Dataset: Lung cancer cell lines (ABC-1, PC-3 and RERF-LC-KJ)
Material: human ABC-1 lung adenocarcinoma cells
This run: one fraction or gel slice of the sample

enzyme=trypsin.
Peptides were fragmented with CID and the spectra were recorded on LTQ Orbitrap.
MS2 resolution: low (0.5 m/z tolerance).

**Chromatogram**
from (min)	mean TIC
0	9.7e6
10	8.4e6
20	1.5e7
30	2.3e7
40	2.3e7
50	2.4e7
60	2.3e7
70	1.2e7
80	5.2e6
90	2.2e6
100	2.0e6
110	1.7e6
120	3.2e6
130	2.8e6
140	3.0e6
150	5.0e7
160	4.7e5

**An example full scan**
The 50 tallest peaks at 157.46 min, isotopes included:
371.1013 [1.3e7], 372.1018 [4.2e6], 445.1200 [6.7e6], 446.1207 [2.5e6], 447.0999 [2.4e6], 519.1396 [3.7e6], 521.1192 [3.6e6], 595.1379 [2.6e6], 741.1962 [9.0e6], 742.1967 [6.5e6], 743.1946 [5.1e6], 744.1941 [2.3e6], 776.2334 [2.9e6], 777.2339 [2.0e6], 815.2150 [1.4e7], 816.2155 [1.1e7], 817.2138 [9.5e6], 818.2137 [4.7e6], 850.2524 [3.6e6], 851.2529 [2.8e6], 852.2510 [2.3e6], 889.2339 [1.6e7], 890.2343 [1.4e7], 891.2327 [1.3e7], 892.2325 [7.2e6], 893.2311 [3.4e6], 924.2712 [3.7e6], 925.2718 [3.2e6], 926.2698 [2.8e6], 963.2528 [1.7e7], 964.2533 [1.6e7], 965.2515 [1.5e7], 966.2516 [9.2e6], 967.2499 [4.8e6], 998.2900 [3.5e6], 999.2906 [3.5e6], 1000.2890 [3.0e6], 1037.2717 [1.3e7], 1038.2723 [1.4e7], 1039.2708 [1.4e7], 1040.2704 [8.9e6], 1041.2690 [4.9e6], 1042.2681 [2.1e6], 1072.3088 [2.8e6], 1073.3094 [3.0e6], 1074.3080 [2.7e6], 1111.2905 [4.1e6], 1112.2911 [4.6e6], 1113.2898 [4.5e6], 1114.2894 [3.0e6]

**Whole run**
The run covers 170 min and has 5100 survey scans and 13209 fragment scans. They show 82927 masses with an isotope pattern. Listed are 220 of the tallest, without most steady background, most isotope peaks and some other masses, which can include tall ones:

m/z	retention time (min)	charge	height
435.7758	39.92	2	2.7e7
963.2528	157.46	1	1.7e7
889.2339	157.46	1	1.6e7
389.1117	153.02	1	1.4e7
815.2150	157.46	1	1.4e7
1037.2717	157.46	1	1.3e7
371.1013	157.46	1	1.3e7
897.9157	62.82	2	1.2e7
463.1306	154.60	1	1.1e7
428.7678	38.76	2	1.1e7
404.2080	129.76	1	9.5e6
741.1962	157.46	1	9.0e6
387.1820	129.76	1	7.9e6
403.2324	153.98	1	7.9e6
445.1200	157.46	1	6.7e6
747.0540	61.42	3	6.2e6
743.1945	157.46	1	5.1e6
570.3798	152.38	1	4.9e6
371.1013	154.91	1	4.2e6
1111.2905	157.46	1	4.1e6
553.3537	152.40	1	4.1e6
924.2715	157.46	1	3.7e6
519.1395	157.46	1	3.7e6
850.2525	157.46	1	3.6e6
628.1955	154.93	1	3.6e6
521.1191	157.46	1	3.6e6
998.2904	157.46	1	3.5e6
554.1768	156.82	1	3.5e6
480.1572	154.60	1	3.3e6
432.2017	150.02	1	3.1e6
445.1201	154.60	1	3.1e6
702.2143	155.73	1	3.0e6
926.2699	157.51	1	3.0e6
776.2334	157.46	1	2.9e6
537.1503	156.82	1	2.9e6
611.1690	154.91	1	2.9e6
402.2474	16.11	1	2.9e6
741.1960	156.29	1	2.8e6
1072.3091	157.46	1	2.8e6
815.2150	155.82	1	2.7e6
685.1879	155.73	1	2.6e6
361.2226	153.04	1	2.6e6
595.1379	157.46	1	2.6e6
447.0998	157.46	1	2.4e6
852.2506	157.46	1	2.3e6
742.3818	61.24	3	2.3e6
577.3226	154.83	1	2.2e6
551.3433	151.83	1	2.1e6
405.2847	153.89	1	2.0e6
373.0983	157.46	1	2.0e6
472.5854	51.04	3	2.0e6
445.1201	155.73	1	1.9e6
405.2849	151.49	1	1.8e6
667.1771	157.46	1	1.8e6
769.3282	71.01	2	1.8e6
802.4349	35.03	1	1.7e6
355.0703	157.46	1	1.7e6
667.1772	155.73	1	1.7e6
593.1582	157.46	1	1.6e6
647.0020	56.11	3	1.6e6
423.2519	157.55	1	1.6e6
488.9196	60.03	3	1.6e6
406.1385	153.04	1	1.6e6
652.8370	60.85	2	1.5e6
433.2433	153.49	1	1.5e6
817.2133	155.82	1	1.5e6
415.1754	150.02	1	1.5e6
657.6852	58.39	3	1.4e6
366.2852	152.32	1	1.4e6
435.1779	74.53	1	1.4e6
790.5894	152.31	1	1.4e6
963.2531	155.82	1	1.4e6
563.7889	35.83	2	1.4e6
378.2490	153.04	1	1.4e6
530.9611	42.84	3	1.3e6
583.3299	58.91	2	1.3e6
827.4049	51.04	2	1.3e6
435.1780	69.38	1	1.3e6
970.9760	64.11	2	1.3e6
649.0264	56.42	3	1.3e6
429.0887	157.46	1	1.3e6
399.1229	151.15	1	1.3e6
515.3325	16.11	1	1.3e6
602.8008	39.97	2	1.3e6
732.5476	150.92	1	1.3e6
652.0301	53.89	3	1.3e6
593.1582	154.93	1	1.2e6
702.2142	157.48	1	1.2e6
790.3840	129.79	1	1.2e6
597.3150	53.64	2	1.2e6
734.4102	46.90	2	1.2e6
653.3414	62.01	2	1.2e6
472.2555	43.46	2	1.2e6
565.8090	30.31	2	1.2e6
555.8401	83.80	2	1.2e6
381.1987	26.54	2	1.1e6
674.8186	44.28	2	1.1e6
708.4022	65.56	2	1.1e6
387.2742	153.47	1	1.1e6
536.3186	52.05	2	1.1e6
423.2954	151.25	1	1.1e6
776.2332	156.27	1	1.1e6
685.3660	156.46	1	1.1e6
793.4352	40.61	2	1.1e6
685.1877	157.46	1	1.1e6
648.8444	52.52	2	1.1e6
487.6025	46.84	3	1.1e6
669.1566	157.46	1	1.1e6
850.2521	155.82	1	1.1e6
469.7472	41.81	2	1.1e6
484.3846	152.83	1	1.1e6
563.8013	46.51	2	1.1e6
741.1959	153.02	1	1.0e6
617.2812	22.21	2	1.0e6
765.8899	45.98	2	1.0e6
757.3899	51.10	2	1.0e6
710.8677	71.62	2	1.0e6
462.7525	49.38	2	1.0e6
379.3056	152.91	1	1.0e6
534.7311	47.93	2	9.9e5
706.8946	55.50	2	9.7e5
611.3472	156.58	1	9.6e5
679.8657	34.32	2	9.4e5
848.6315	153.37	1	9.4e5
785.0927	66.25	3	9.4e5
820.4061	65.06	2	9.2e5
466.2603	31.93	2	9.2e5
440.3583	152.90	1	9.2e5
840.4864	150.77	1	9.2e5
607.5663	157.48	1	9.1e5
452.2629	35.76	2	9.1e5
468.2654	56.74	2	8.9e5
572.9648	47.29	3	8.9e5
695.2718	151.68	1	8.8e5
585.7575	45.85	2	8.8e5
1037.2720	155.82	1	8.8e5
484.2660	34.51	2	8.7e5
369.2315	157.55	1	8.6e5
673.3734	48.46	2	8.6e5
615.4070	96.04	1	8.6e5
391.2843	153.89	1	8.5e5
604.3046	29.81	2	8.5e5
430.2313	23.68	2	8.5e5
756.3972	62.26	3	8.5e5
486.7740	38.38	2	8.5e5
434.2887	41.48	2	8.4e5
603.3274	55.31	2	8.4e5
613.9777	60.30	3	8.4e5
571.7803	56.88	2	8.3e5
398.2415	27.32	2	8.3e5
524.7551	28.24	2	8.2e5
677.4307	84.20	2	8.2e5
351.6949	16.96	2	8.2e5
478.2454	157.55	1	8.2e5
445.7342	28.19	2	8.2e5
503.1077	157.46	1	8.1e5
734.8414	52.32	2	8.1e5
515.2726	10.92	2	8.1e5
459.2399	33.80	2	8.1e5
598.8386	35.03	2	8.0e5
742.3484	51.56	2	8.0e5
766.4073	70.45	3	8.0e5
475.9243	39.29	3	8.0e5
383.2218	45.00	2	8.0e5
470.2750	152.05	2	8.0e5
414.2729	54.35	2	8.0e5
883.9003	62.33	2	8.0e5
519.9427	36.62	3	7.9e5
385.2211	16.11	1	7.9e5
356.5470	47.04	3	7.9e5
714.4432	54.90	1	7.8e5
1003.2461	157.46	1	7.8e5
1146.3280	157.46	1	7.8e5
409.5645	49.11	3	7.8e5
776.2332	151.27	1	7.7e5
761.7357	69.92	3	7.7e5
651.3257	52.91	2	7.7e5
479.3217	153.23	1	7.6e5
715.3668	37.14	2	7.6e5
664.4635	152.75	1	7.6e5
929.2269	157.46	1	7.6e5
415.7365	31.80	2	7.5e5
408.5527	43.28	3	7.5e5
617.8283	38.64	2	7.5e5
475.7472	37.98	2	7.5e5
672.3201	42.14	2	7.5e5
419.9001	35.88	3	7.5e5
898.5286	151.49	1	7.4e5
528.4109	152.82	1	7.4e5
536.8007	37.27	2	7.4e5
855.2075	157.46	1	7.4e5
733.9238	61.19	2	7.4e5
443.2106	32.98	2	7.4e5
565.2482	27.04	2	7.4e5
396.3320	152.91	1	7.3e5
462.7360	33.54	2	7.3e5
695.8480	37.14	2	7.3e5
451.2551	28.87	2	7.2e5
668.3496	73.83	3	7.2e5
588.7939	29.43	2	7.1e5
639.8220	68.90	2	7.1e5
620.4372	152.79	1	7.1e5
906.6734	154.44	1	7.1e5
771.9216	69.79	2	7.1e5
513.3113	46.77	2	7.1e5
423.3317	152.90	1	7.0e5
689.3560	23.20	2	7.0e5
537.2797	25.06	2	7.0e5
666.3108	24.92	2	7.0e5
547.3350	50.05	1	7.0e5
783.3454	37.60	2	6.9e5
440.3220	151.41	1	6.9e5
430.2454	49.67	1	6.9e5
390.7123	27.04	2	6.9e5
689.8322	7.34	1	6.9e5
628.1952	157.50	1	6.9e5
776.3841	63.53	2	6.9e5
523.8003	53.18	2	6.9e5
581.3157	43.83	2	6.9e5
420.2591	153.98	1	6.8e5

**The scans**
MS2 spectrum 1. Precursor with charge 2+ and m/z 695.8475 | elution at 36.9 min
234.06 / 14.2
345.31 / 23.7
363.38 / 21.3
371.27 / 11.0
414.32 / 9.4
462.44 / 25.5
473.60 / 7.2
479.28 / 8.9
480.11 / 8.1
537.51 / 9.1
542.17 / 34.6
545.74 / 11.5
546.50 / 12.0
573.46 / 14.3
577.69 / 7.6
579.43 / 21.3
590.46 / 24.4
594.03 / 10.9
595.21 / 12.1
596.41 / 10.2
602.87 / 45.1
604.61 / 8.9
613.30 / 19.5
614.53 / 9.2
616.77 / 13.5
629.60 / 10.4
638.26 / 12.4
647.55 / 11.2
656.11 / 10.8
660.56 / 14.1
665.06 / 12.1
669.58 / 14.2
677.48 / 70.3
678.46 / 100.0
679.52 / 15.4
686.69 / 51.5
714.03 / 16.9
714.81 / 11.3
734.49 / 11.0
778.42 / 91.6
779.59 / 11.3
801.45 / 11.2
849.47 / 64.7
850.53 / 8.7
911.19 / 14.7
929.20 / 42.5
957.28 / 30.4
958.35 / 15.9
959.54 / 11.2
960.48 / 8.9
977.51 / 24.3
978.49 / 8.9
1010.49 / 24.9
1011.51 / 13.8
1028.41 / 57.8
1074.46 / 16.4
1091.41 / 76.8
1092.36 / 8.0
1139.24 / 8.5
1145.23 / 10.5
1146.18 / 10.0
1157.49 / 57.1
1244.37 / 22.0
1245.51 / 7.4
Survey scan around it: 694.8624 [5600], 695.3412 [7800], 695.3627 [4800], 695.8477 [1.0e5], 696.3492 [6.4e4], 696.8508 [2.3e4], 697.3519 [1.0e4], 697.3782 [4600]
Leading candidate: DALNQATSQVESK, probability 99%
Fragment matches:
234.06,y(2)
363.38,y(3)
462.44,y(4)
590.46,y(5)
677.48,y(6)
778.42,y(7)
849.47,y(8)
977.51,y(9)
1091.41,y(10)
546.50,y(10)^2
602.87,y(11)^2
414.32,b(4)
542.17,b(5)
613.30,b(6)
801.45,b(8)
929.20,b(9)
1028.41,b(10)
1157.49,b(11)
595.21,b(6)-H2O
1010.49,b(10)-H2O
686.69,p-H2O^2
779.59,y(7) iso1
850.53,y(8) iso1
978.49,y(9) iso1
1092.36,y(10) iso1

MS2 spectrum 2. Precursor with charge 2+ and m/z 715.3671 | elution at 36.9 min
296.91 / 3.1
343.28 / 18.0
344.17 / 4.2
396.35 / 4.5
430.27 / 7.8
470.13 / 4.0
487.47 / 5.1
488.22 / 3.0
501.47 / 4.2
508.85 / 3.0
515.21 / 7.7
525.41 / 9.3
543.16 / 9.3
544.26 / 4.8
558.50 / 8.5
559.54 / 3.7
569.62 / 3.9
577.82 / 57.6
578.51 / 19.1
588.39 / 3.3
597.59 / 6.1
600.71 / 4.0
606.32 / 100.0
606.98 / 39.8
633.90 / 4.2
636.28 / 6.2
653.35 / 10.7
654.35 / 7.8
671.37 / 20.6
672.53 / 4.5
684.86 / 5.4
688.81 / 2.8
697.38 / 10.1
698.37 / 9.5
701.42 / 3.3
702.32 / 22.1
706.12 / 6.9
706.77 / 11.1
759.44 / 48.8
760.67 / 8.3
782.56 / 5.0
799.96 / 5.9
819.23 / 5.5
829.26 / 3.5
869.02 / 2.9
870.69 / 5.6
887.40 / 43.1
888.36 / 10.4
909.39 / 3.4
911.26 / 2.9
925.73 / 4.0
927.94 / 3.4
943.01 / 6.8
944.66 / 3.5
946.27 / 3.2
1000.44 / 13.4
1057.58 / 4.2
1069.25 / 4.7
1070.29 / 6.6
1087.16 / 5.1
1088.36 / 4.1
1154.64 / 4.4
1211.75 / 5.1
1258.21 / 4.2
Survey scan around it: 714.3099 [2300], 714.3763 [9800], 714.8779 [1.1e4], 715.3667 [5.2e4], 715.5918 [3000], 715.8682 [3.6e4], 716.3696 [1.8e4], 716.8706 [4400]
Leading candidate: AFGPGLQGGSAGSPAR, probability 99%
Fragment matches:
343.28,y(3)
558.50,y(6)
702.32,y(8)
759.44,y(9)
887.40,y(10)
1057.58,y(12)
1154.64,y(13)
577.82,y(13)^2
1211.75,y(14)
606.32,y(14)^2
543.16,b(6)
671.37,b(7)
525.41,b(6)-H2O
653.35,b(7)-H2O
515.21,a(6)
1000.44,y(11) or b(12)
559.54,y(6) iso1
672.53,b(7) iso1
888.36,y(10) iso1

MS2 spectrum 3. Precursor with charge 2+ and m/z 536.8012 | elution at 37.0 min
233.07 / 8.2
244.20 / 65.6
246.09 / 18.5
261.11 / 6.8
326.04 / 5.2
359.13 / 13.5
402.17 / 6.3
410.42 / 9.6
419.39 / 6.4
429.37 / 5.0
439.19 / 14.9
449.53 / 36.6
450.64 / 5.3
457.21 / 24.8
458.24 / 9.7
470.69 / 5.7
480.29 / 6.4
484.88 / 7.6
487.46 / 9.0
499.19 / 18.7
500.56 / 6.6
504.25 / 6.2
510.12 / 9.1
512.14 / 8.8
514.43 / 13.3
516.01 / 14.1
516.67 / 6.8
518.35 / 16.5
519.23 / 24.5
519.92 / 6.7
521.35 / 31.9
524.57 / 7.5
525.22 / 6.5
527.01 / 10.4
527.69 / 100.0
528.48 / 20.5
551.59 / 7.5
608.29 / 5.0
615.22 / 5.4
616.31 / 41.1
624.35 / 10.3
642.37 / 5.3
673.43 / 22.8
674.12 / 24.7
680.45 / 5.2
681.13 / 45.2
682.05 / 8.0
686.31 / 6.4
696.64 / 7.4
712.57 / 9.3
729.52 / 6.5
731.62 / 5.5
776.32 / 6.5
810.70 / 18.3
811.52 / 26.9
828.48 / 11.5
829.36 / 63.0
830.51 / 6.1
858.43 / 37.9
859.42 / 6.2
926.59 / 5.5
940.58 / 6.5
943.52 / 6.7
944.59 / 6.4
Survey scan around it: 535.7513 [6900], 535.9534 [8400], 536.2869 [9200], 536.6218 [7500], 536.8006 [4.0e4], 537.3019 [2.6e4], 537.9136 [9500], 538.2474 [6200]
Leading candidate: LTELGTVDPK, probability 99%
Fragment matches:
244.20,y(2)
359.13,y(3)
458.24,y(4)
616.31,y(6)
729.52,y(7)
858.43,y(8)
480.29,y(9)^2
457.21,b(4)
615.22,b(6)
829.36,b(8)
926.59,b(9)
439.19,b(4)-H2O
527.69,p-H2O^2
830.51,b(8) iso1
859.42,y(8) iso1

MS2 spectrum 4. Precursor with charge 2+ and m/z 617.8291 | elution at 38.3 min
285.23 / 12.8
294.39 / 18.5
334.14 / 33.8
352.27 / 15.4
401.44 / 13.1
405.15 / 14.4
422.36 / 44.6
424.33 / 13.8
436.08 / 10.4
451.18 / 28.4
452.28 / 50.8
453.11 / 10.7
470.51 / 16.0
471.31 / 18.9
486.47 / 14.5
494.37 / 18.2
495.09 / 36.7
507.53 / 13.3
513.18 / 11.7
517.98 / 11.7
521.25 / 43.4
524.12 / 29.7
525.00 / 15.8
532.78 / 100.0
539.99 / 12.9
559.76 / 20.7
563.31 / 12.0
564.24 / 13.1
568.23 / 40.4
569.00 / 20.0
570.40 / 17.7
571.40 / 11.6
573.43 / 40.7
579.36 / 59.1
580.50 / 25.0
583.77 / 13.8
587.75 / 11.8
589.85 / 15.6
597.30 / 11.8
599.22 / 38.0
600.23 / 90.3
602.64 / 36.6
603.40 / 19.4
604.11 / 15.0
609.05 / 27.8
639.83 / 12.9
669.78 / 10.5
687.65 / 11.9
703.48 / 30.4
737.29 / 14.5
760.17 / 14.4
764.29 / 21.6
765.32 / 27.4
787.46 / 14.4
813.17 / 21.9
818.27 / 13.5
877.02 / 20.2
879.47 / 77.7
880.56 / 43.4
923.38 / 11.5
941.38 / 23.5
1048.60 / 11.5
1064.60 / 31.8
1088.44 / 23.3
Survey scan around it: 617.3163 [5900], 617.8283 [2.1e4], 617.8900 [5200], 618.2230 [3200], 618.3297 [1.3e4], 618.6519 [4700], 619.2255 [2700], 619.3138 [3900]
Leading candidate: VAGQDGSVVQFK, probability 99%
Fragment matches:
422.36,y(3)
521.25,y(4)
764.29,y(7)
879.47,y(8)
1064.60,y(10)
532.78,y(10)^2
568.23,y(11)^2
471.31,b(5)
813.17,b(9)
941.38,b(10)
1088.44,b(11)
405.15,y(3)-NH3
923.38,b(10)-H2O
609.05,p-H2O^2
880.56,y(8) iso1

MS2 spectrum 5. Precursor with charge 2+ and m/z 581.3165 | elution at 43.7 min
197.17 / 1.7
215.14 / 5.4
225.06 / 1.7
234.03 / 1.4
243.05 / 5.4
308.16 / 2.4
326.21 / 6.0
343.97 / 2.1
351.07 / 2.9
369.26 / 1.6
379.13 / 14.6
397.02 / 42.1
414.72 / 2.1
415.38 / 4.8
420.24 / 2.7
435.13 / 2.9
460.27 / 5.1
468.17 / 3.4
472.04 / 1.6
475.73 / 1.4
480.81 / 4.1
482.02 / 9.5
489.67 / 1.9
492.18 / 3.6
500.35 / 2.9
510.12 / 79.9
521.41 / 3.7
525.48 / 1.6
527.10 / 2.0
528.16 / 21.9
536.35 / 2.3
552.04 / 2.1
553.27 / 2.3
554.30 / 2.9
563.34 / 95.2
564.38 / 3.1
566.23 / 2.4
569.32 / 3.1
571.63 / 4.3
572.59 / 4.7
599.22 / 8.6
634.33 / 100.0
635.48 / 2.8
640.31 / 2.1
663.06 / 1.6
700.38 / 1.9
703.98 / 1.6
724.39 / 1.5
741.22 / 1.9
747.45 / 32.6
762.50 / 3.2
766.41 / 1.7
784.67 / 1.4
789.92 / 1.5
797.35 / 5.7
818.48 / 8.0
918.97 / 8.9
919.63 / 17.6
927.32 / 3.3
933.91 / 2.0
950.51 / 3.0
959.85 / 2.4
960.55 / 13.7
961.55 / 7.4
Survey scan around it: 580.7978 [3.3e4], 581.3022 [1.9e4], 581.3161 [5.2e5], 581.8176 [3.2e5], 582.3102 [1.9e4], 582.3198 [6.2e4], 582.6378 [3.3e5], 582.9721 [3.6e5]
Leading candidate: EITALAPSTMK, probability 99%
Fragment matches:
379.13,y(3)
563.34,y(5)
634.33,y(6)
747.45,y(7)
818.48,y(8)
919.63,y(9)
460.27,y(9)^2
243.05,b(2)
415.38,b(4)
528.16,b(5)
599.22,b(6)
326.21,b(3)-H2O
215.14,a(2)
500.35,a(5)
564.38,y(5) iso1
635.48,y(6) iso1

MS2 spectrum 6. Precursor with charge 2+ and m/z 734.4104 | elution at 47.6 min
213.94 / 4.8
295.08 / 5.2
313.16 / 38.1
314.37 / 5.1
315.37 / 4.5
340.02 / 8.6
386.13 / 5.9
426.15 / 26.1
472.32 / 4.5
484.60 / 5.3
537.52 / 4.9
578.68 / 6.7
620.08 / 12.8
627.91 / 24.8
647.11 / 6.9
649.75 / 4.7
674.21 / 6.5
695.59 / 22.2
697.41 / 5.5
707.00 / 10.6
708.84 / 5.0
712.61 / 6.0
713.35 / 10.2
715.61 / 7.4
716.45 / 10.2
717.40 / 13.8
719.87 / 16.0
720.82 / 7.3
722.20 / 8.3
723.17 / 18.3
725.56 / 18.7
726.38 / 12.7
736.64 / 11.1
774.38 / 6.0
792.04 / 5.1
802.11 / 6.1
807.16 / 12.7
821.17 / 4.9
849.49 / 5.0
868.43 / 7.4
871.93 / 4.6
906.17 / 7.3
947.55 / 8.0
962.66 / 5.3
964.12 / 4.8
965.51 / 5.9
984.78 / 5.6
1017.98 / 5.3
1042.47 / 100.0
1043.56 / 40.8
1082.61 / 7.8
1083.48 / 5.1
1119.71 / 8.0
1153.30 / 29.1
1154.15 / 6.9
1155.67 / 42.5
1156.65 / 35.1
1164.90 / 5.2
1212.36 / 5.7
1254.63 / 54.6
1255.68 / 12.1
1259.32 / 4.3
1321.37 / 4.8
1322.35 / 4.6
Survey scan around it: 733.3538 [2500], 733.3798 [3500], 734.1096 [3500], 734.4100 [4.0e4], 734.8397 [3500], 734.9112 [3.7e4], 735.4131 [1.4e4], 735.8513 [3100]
Leading candidate: NVVLPTETEVAPAK, probability 99%
Fragment matches:
386.13,y(4)
1042.47,y(10)
1155.67,y(11)
1254.63,y(12)
627.91,y(12)^2
213.94,b(2)
313.16,b(3)
426.15,b(4)
1082.61,b(10)
697.41,y(7)-H2O
295.08,b(3)-H2O
965.51,b(9)-H2O
725.56,p-H2O^2
1043.56,y(10) iso1
1083.48,b(10) iso1
1156.65,y(11) iso1
1255.68,y(12) iso1

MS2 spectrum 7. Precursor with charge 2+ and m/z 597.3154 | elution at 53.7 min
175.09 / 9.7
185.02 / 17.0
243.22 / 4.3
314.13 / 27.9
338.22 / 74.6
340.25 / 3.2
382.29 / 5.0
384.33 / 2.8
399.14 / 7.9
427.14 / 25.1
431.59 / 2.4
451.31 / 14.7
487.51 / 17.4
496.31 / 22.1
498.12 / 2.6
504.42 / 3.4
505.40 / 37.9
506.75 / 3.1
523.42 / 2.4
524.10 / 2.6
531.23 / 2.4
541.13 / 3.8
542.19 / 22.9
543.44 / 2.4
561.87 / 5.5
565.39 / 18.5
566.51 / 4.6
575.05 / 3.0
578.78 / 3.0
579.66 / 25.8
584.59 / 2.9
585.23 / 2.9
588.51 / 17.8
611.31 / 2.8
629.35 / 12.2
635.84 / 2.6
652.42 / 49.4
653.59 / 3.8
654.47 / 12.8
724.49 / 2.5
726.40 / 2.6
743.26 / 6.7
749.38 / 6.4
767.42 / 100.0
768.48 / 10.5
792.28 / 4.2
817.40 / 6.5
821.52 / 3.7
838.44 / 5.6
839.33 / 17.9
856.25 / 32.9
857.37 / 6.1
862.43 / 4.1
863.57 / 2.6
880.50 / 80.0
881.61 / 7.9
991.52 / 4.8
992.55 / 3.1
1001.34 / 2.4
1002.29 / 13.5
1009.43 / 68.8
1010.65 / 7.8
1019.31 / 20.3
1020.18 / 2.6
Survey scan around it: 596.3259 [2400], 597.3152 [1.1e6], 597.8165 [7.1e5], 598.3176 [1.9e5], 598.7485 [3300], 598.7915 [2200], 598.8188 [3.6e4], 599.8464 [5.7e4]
Leading candidate: ALELDSNLYR, probability 99%
Fragment matches:
175.09,y(1)
338.22,y(2)
451.31,y(3)
565.39,y(4)
652.42,y(5)
767.42,y(6)
384.33,y(6)^2
880.50,y(7)
1009.43,y(8)
505.40,y(8)^2
561.87,y(9)^2
185.02,b(2)
314.13,b(3)
427.14,b(4)
542.19,b(5)
629.35,b(6)
743.26,b(7)
856.25,b(8)
1019.31,b(9)
749.38,y(6)-H2O
862.43,y(7)-H2O
496.31,y(8)-H2O^2
524.10,b(5)-H2O
611.31,b(6)-H2O
726.40,b(7)-NH3
838.44,b(8)-H2O
839.33,b(8)-NH3
1001.34,b(9)-H2O
399.14,a(4)
588.51,p-H2O^2
566.51,y(4) iso1
653.59,y(5) iso1
768.48,y(6) iso1
857.37,b(8) iso1
863.57,y(7)-H2O iso1
881.61,y(7) iso1
1020.18,b(9) iso1

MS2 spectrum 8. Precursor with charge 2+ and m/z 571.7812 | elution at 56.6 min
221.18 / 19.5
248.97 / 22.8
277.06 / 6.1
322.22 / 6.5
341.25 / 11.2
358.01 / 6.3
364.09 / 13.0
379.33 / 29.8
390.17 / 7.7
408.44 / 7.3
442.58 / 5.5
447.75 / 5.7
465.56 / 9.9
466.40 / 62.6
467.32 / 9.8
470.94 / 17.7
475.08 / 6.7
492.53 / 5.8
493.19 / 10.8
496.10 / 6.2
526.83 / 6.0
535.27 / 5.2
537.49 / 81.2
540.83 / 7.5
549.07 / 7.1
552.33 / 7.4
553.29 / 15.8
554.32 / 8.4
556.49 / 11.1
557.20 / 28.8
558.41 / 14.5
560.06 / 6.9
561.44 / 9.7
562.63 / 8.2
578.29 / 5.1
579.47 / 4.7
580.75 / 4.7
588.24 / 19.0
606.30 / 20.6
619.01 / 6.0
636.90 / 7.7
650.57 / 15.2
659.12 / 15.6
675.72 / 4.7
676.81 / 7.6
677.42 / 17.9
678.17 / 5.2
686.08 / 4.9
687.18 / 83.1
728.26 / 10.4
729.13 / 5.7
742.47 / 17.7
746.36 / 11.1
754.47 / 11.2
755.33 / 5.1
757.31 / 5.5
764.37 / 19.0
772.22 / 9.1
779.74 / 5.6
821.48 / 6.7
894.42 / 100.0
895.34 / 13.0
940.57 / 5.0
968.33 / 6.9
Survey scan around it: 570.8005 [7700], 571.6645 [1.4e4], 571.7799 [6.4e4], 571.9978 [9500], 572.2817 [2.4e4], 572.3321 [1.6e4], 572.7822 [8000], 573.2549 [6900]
Leading candidate: TFDEIASGFR, probability 99%
Fragment matches:
322.22,y(2)
379.33,y(3)
466.40,y(4)
537.49,y(5)
650.57,y(6)
894.42,y(8)
447.75,y(8)^2
248.97,b(2)
364.09,b(3)
493.19,b(4)
606.30,b(5)
677.42,b(6)
764.37,b(7)
821.48,b(8)
968.33,b(9)
475.08,b(4)-H2O
588.24,b(5)-H2O
746.36,b(7)-H2O
221.18,a(2)
578.29,a(5)
467.32,y(4) iso1
895.34,y(8) iso1

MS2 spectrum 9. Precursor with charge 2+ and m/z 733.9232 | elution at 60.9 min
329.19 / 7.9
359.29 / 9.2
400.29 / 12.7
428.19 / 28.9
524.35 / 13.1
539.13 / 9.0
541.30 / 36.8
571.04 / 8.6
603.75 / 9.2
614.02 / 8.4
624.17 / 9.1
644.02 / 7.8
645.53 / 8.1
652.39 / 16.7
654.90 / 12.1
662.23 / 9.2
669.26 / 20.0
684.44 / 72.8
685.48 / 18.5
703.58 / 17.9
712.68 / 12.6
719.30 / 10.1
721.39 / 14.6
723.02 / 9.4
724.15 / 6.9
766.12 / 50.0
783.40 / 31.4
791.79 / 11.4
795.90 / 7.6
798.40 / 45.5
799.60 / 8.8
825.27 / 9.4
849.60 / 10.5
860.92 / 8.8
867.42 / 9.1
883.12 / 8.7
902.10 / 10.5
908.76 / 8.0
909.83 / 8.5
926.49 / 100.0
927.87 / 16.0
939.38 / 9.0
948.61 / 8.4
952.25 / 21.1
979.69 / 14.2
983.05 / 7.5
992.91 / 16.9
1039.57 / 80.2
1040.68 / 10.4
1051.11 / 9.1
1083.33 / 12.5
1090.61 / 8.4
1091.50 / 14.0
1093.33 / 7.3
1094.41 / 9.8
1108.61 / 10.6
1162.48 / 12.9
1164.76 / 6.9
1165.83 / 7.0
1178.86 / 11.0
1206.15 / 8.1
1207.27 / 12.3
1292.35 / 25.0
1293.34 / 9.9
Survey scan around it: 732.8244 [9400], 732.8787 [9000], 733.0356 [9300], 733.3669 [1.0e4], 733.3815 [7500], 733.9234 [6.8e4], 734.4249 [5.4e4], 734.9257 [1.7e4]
Leading candidate: ITNVLQNPDLALR, probability 99%
Fragment matches:
359.29,y(3)
684.44,y(6)
798.40,y(7)
926.49,y(8)
1039.57,y(9)
329.19,b(3)
428.19,b(4)
541.30,b(5)
669.26,b(6)
783.40,b(7)
1108.61,b(10)
524.35,b(5)-NH3
652.39,b(6)-NH3
1090.61,b(10)-H2O
1091.50,b(10)-NH3
1162.48,b(11)-NH3
685.48,y(6) iso1
1040.68,y(9) iso1

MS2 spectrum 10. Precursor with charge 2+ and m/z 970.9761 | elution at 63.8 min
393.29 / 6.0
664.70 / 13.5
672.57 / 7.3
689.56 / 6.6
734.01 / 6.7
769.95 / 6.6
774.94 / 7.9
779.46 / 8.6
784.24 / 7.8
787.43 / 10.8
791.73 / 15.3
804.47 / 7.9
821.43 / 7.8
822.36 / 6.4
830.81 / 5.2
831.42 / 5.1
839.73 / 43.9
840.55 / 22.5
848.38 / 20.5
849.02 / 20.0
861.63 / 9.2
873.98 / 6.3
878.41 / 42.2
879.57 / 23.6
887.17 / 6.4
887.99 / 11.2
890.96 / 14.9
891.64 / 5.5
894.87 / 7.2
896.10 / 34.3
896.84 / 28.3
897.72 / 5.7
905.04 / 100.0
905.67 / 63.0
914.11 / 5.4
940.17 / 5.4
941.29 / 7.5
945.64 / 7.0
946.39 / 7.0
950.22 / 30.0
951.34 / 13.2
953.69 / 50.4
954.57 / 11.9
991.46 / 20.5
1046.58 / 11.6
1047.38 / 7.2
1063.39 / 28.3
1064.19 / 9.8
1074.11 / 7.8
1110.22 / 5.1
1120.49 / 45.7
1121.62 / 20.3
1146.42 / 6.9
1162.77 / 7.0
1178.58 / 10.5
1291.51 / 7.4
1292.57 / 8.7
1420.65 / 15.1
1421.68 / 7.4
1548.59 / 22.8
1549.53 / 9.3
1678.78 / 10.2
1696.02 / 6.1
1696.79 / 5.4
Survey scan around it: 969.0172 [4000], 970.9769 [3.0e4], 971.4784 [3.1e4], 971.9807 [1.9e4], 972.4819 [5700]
Leading candidate: LGEHNIDVLEGNEQFIN, probability 99%
Fragment matches:
393.29,y(3)
950.22,y(8)
1063.39,y(9)
779.46,b(7)
878.41,b(8)
991.46,b(9)
1120.49,b(10)
1291.51,b(12)
1420.65,b(13)
1548.59,b(14)
774.94,b(14)^2
848.38,b(15)^2
905.04,b(16)^2
1678.78,b(15)-NH3
896.10,b(16)-H2O^2
879.57,b(8) iso1
951.34,y(8) iso1
1121.62,b(10) iso1
1421.68,b(13) iso1
1549.53,b(14) iso1

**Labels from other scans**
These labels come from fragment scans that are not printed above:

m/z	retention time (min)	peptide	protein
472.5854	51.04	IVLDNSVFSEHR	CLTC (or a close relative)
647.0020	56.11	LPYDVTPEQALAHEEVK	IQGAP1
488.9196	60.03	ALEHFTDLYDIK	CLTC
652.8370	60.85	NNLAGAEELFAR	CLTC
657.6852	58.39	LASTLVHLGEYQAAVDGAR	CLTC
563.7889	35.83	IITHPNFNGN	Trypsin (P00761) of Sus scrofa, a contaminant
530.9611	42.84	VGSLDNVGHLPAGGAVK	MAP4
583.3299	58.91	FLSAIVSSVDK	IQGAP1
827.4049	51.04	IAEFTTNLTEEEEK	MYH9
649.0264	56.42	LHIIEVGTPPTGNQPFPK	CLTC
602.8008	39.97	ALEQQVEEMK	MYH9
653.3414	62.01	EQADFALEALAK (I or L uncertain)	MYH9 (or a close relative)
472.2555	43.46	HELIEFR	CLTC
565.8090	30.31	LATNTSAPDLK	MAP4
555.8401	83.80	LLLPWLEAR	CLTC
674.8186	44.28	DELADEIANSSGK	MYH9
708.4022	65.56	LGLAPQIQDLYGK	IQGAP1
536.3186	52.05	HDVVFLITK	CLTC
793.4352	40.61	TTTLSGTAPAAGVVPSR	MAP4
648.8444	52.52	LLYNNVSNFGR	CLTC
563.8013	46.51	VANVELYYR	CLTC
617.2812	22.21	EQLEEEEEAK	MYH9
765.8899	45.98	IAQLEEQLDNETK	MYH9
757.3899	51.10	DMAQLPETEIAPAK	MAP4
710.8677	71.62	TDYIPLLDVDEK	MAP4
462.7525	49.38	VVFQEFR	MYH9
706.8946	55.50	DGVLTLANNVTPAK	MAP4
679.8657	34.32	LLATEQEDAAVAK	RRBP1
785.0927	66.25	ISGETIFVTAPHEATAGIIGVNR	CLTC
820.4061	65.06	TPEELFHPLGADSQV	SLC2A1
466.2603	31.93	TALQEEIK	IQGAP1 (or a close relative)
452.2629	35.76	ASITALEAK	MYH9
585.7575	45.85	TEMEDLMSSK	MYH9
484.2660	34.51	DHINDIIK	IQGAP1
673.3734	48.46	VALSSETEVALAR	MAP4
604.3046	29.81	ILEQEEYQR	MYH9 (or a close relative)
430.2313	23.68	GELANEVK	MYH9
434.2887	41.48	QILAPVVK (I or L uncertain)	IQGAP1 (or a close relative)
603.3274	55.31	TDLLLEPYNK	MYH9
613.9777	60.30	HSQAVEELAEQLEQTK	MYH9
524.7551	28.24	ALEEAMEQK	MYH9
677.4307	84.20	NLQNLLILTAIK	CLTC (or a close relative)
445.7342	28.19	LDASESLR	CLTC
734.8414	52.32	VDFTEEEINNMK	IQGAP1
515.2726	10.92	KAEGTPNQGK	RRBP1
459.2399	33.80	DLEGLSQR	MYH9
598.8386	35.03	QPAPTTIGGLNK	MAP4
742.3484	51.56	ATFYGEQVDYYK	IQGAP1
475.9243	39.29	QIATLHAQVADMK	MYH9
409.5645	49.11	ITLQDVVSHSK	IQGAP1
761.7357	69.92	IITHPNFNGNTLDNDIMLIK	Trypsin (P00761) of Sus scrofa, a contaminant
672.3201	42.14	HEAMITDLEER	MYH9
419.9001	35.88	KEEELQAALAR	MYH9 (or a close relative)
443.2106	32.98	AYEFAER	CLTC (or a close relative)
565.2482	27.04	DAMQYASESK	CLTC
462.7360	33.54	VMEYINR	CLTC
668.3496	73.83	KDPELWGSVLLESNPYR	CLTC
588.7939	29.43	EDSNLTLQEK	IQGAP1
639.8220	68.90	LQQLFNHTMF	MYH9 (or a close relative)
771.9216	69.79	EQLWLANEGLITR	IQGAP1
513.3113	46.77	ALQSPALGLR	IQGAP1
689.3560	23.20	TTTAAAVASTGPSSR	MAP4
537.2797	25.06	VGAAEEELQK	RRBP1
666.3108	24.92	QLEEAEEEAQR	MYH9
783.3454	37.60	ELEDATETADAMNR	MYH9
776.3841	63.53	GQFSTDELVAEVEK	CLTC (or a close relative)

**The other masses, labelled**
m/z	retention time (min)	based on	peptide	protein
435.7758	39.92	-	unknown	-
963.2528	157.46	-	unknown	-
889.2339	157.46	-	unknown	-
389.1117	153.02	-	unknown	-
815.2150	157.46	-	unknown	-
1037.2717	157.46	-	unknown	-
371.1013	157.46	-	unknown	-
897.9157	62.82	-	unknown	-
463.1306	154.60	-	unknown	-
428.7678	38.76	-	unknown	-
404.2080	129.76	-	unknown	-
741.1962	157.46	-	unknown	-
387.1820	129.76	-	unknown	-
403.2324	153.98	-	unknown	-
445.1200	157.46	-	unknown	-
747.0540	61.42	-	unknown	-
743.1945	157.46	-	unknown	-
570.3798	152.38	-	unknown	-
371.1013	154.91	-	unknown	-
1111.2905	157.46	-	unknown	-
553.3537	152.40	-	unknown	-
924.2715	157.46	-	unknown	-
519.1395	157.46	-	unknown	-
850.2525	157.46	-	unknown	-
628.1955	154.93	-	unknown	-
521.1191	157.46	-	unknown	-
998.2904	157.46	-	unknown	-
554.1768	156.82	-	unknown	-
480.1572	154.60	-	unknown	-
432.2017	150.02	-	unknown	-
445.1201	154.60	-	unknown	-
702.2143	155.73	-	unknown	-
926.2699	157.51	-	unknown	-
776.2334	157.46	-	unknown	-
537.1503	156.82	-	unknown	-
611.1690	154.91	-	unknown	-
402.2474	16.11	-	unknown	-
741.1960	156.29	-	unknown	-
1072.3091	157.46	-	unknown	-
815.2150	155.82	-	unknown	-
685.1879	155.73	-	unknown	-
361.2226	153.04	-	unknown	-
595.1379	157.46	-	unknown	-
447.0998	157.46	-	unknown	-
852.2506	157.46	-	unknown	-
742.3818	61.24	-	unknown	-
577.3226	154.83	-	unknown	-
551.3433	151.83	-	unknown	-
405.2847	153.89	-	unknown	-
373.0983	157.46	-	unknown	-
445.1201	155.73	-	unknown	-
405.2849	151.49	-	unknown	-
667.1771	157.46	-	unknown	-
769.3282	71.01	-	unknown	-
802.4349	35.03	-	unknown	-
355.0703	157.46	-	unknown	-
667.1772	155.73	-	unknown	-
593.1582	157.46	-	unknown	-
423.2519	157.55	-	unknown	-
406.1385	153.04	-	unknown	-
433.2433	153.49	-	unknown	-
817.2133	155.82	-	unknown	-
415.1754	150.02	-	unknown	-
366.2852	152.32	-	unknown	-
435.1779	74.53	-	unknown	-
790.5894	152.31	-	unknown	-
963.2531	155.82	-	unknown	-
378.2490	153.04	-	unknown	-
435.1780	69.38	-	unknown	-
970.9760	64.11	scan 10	LGEHNIDVLEGNEQFIN	Trypsin (P00761) of Sus scrofa, a contaminant
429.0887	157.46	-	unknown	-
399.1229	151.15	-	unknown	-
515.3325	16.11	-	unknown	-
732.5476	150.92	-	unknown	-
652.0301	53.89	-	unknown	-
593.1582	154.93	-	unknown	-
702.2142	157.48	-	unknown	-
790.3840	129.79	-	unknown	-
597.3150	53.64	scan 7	ALELDSNLYR	MYH9
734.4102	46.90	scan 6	NVVLPTETEVAPAK	MAP4
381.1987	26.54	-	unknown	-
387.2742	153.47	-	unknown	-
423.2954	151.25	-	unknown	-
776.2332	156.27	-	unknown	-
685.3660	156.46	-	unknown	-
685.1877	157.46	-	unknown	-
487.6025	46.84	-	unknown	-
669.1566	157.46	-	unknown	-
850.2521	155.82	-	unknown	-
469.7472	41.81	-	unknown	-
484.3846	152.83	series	probably an ethoxylated polymer, one of a series 44.026 Da apart in neutral mass	-
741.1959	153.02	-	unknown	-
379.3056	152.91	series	probably an ethoxylated polymer, one of a series 44.026 Da apart in neutral mass	-
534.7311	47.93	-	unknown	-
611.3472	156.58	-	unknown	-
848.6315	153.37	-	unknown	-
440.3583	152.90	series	probably an ethoxylated polymer, one of a series 44.026 Da apart in neutral mass	-
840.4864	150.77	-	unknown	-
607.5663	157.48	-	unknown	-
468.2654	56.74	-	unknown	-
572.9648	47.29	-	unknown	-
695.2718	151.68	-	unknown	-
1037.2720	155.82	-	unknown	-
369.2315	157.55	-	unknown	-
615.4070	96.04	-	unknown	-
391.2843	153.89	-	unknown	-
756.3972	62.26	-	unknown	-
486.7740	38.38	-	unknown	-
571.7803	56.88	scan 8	TFDEIASGFR	SLC2A1
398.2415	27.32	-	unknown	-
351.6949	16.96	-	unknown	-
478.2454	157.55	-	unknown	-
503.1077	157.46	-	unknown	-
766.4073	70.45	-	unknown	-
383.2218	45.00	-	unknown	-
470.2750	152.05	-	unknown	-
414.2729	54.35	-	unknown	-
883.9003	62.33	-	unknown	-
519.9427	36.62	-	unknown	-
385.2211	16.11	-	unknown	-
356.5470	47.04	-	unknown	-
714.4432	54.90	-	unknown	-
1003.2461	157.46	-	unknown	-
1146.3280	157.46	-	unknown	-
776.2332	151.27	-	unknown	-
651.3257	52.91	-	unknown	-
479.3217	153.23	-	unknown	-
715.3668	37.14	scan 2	AFGPGLQGGSAGSPAR	FLNA
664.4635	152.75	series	probably an ethoxylated polymer, one of a series 44.026 Da apart in neutral mass	-
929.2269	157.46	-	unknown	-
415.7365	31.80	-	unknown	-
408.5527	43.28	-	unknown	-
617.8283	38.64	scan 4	VAGQDGSVVQFK	SUMO2 (or a close relative)
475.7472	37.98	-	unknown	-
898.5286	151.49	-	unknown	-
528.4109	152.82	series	probably an ethoxylated polymer, one of a series 44.026 Da apart in neutral mass	-
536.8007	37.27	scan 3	LTELGTVDPK	IQGAP1
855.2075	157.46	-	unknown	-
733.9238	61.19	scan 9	ITNVLQNPDLALR	CLTC
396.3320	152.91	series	probably an ethoxylated polymer, one of a series 44.026 Da apart in neutral mass	-
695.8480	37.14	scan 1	DALNQATSQVESK	RRBP1
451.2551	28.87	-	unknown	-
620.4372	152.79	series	probably an ethoxylated polymer, one of a series 44.026 Da apart in neutral mass	-
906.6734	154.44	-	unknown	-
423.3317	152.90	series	probably an ethoxylated polymer, one of a series 44.026 Da apart in neutral mass	-
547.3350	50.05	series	probably an ethoxylated polymer, one of a series 44.026 Da apart in neutral mass	-
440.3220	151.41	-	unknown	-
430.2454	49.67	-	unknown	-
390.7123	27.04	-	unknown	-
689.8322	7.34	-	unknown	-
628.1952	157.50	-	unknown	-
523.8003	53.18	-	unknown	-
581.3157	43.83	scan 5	EITALAPSTMK	ACTG1 (or a close relative)
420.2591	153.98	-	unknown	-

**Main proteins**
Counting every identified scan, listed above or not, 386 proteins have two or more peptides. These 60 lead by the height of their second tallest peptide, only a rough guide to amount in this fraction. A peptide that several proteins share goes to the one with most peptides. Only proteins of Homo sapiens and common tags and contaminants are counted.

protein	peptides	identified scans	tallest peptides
Trypsin (P00761, Sus scrofa), a common contaminant	11	51	1.3e7 3.1e6 1.4e6
Clathrin heavy chain 1 (CLTC, Q00610)	73	118	2.0e6 1.6e6 1.5e6
Myosin-9 (MYH9, P35579)	96	164	1.3e6 1.3e6 1.2e6
Ras GTPase-activating-like protein IQGAP1 (IQGAP1, P46940)	72	101	1.6e6 1.3e6 1.3e6
Microtubule-associated protein 4 (MAP4, P27816)	52	76	1.4e6 1.3e6 1.2e6
Elongation factor 1-alpha 1 (EEF1A1, P68104) (or a close relative)	12	16	1.1e6 1.1e6 6.0e5
Solute carrier family 2, facilitated glucose transporter member 1 (SLC2A1, P11166)	8	14	9.2e5 8.3e5 6.4e5
Ribosome-binding protein 1 (RRBP1, Q9P2E9)	63	83	9.4e5 8.1e5 7.3e5
Filamin-A (FLNA, P21333)	83	100	7.9e5 7.6e5 6.6e5
Actin, cytoplasmic 2 (ACTG1, P63261)	16	24	6.9e5 6.9e5 6.2e5
Ubiquitin-ribosomal protein eL40 fusion protein (UBA52, P62987) (or a close relative)	4	5	1.4e6 5.8e5 4.3e5
Periplakin (PPL, O60437)	76	96	5.7e5 5.5e5 4.8e5
Bifunctional glutamate/proline--tRNA ligase (EPRS1, P07814)	49	61	5.8e5 5.5e5 5.5e5
Nuclear mitotic apparatus protein 1 (NUMA1, Q14980)	91	123	5.5e5 5.2e5 4.7e5
Filamin-B (FLNB, O75369)	79	96	5.1e5 5.0e5 4.8e5
Coatomer subunit alpha (COPA, P53621)	39	42	6.6e5 5.0e5 3.6e5
Neuroblast differentiation-associated protein AHNAK (AHNAK, Q09666)	79	81	6.0e5 4.8e5 4.2e5
Hypoxia up-regulated protein 1 (HYOU1, Q9Y4L1)	31	43	4.5e5 4.5e5 3.0e5
Spectrin alpha chain, non-erythrocytic 1 (SPTAN1, Q13813)	90	105	4.4e5 3.6e5 3.5e5
Kinectin (KTN1, Q86UP2)	48	55	5.7e5 3.3e5 2.9e5
Small ubiquitin-related modifier 2 (SUMO2, P61956)	2	4	7.5e5 3.2e5
Heat shock protein HSP 90-beta (HSP90AB1, P08238)	23	25	3.5e5 3.1e5 2.8e5
Plectin (PLEC, Q15149)	125	130	3.2e5 3.0e5 3.0e5
UDP-glucose:glycoprotein glucosyltransferase 1 (UGGT1, Q9NYU2)	30	34	2.8e5 2.7e5 2.7e5
Desmoglein-2 (DSG2, Q14126)	26	28	4.5e5 2.7e5 2.3e5
Envoplakin (EVPL, Q92817)	54	62	3.4e5 2.6e5 2.3e5
Vigilin (HDLBP, Q00341)	28	29	3.7e5 2.6e5 2.2e5
Myoferlin (MYOF, Q9NZM1)	49	54	3.4e5 2.5e5 2.3e5
Keratin, type II cytoskeletal 7 (KRT7, P08729)	18	19	2.9e5 2.5e5 2.3e5
Reticulon-4 (RTN4, Q9NQC3)	7	7	2.8e5 2.5e5 8.3e4
Protein AHNAK2 (AHNAK2, Q8IVF2)	24	25	3.6e5 2.4e5 9.0e4
ATP-dependent RNA helicase A (DHX9, Q08211)	20	21	2.3e5 2.3e5 2.1e5
Nuclear autoantigenic sperm protein (NASP, P49321)	21	22	2.4e5 2.2e5 2.2e5
L-lactate dehydrogenase B chain (LDHB, P07195)	9	12	4.0e5 2.2e5 1.8e5
Eukaryotic translation initiation factor 4 gamma 1 (EIF4G1, Q04637)	34	37	2.4e5 2.0e5 2.0e5
Protein mono-ADP-ribosyltransferase PARP4 (PARP4, Q9UKK3)	23	26	2.2e5 2.0e5 1.3e5
Spectrin beta chain, non-erythrocytic 1 (SPTBN1, Q01082)	62	66	2.3e5 1.9e5 1.5e5
CD109 antigen (CD109, Q6YHK3)	20	21	2.0e5 1.9e5 1.4e5
Sarcoplasmic/endoplasmic reticulum calcium ATPase 2 (ATP2A2, P16615)	15	16	2.1e5 1.9e5 1.6e5
L-lactate dehydrogenase A chain (LDHA, P00338)	11	12	2.2e5 1.9e5 1.2e5
Leucine-rich PPR motif-containing protein, mitochondrial (LRPPRC, P42704)	39	41	1.8e5 1.8e5 1.6e5
Sodium/potassium-transporting ATPase subunit alpha-1 (ATP1A1, P05023)	17	19	1.9e5 1.8e5 1.7e5
Epidermal growth factor receptor (EGFR, P00533)	12	12	1.9e5 1.8e5 1.2e5
Signal peptide peptidase (HM13, Q8TCT9)	7	8	3.3e5 1.8e5 1.7e5
Fatty acid synthase (FASN, P49327)	46	46	1.8e5 1.7e5 1.6e5
DNA topoisomerase 2-alpha (TOP2A, P11388)	39	40	2.0e5 1.7e5 1.7e5
CAP-Gly domain-containing linker protein 1 (CLIP1, P30622)	38	39	2.0e5 1.7e5 1.7e5
Eukaryotic translation initiation factor 3 subunit A (EIF3A, Q14152)	37	39	1.8e5 1.7e5 1.7e5
Tight junction protein 1 (TJP1, Q07157)	35	39	2.0e5 1.7e5 1.7e5
LIM domain only protein 7 (LMO7, Q8WWI1)	34	38	1.9e5 1.7e5 1.6e5
Protein diaphanous homolog 1 (DIAPH1, O60610)	25	27	1.9e5 1.7e5 1.6e5
Isoleucine--tRNA ligase, cytoplasmic (IARS1, P41252)	20	21	1.8e5 1.7e5 1.2e5
Ras-associated and pleckstrin homology domains-containing protein 1 (RAPH1, Q70E73)	19	21	1.8e5 1.7e5 1.6e5
Talin-1 (TLN1, Q9Y490)	42	47	1.9e5 1.5e5 1.3e5
Nuclear pore complex protein Nup153 (NUP153, P49790)	28	28	1.8e5 1.5e5 1.4e5
Amino acid transporter heavy chain SLC3A2 (SLC3A2, P08195)	13	13	1.9e5 1.5e5 1.4e5
Tight junction protein 2 (TJP2, Q9UDY2)	29	31	1.7e5 1.4e5 1.3e5
Splicing factor 3B subunit 1 (SF3B1, O75533)	23	26	2.3e5 1.4e5 1.3e5
Large proline-rich protein BAG6 (BAG6, P46379)	22	25	3.0e5 1.4e5 1.3e5
Endoplasmic reticulum chaperone BiP (HSPA5, P11021)	13	14	1.5e5 1.4e5 8.6e4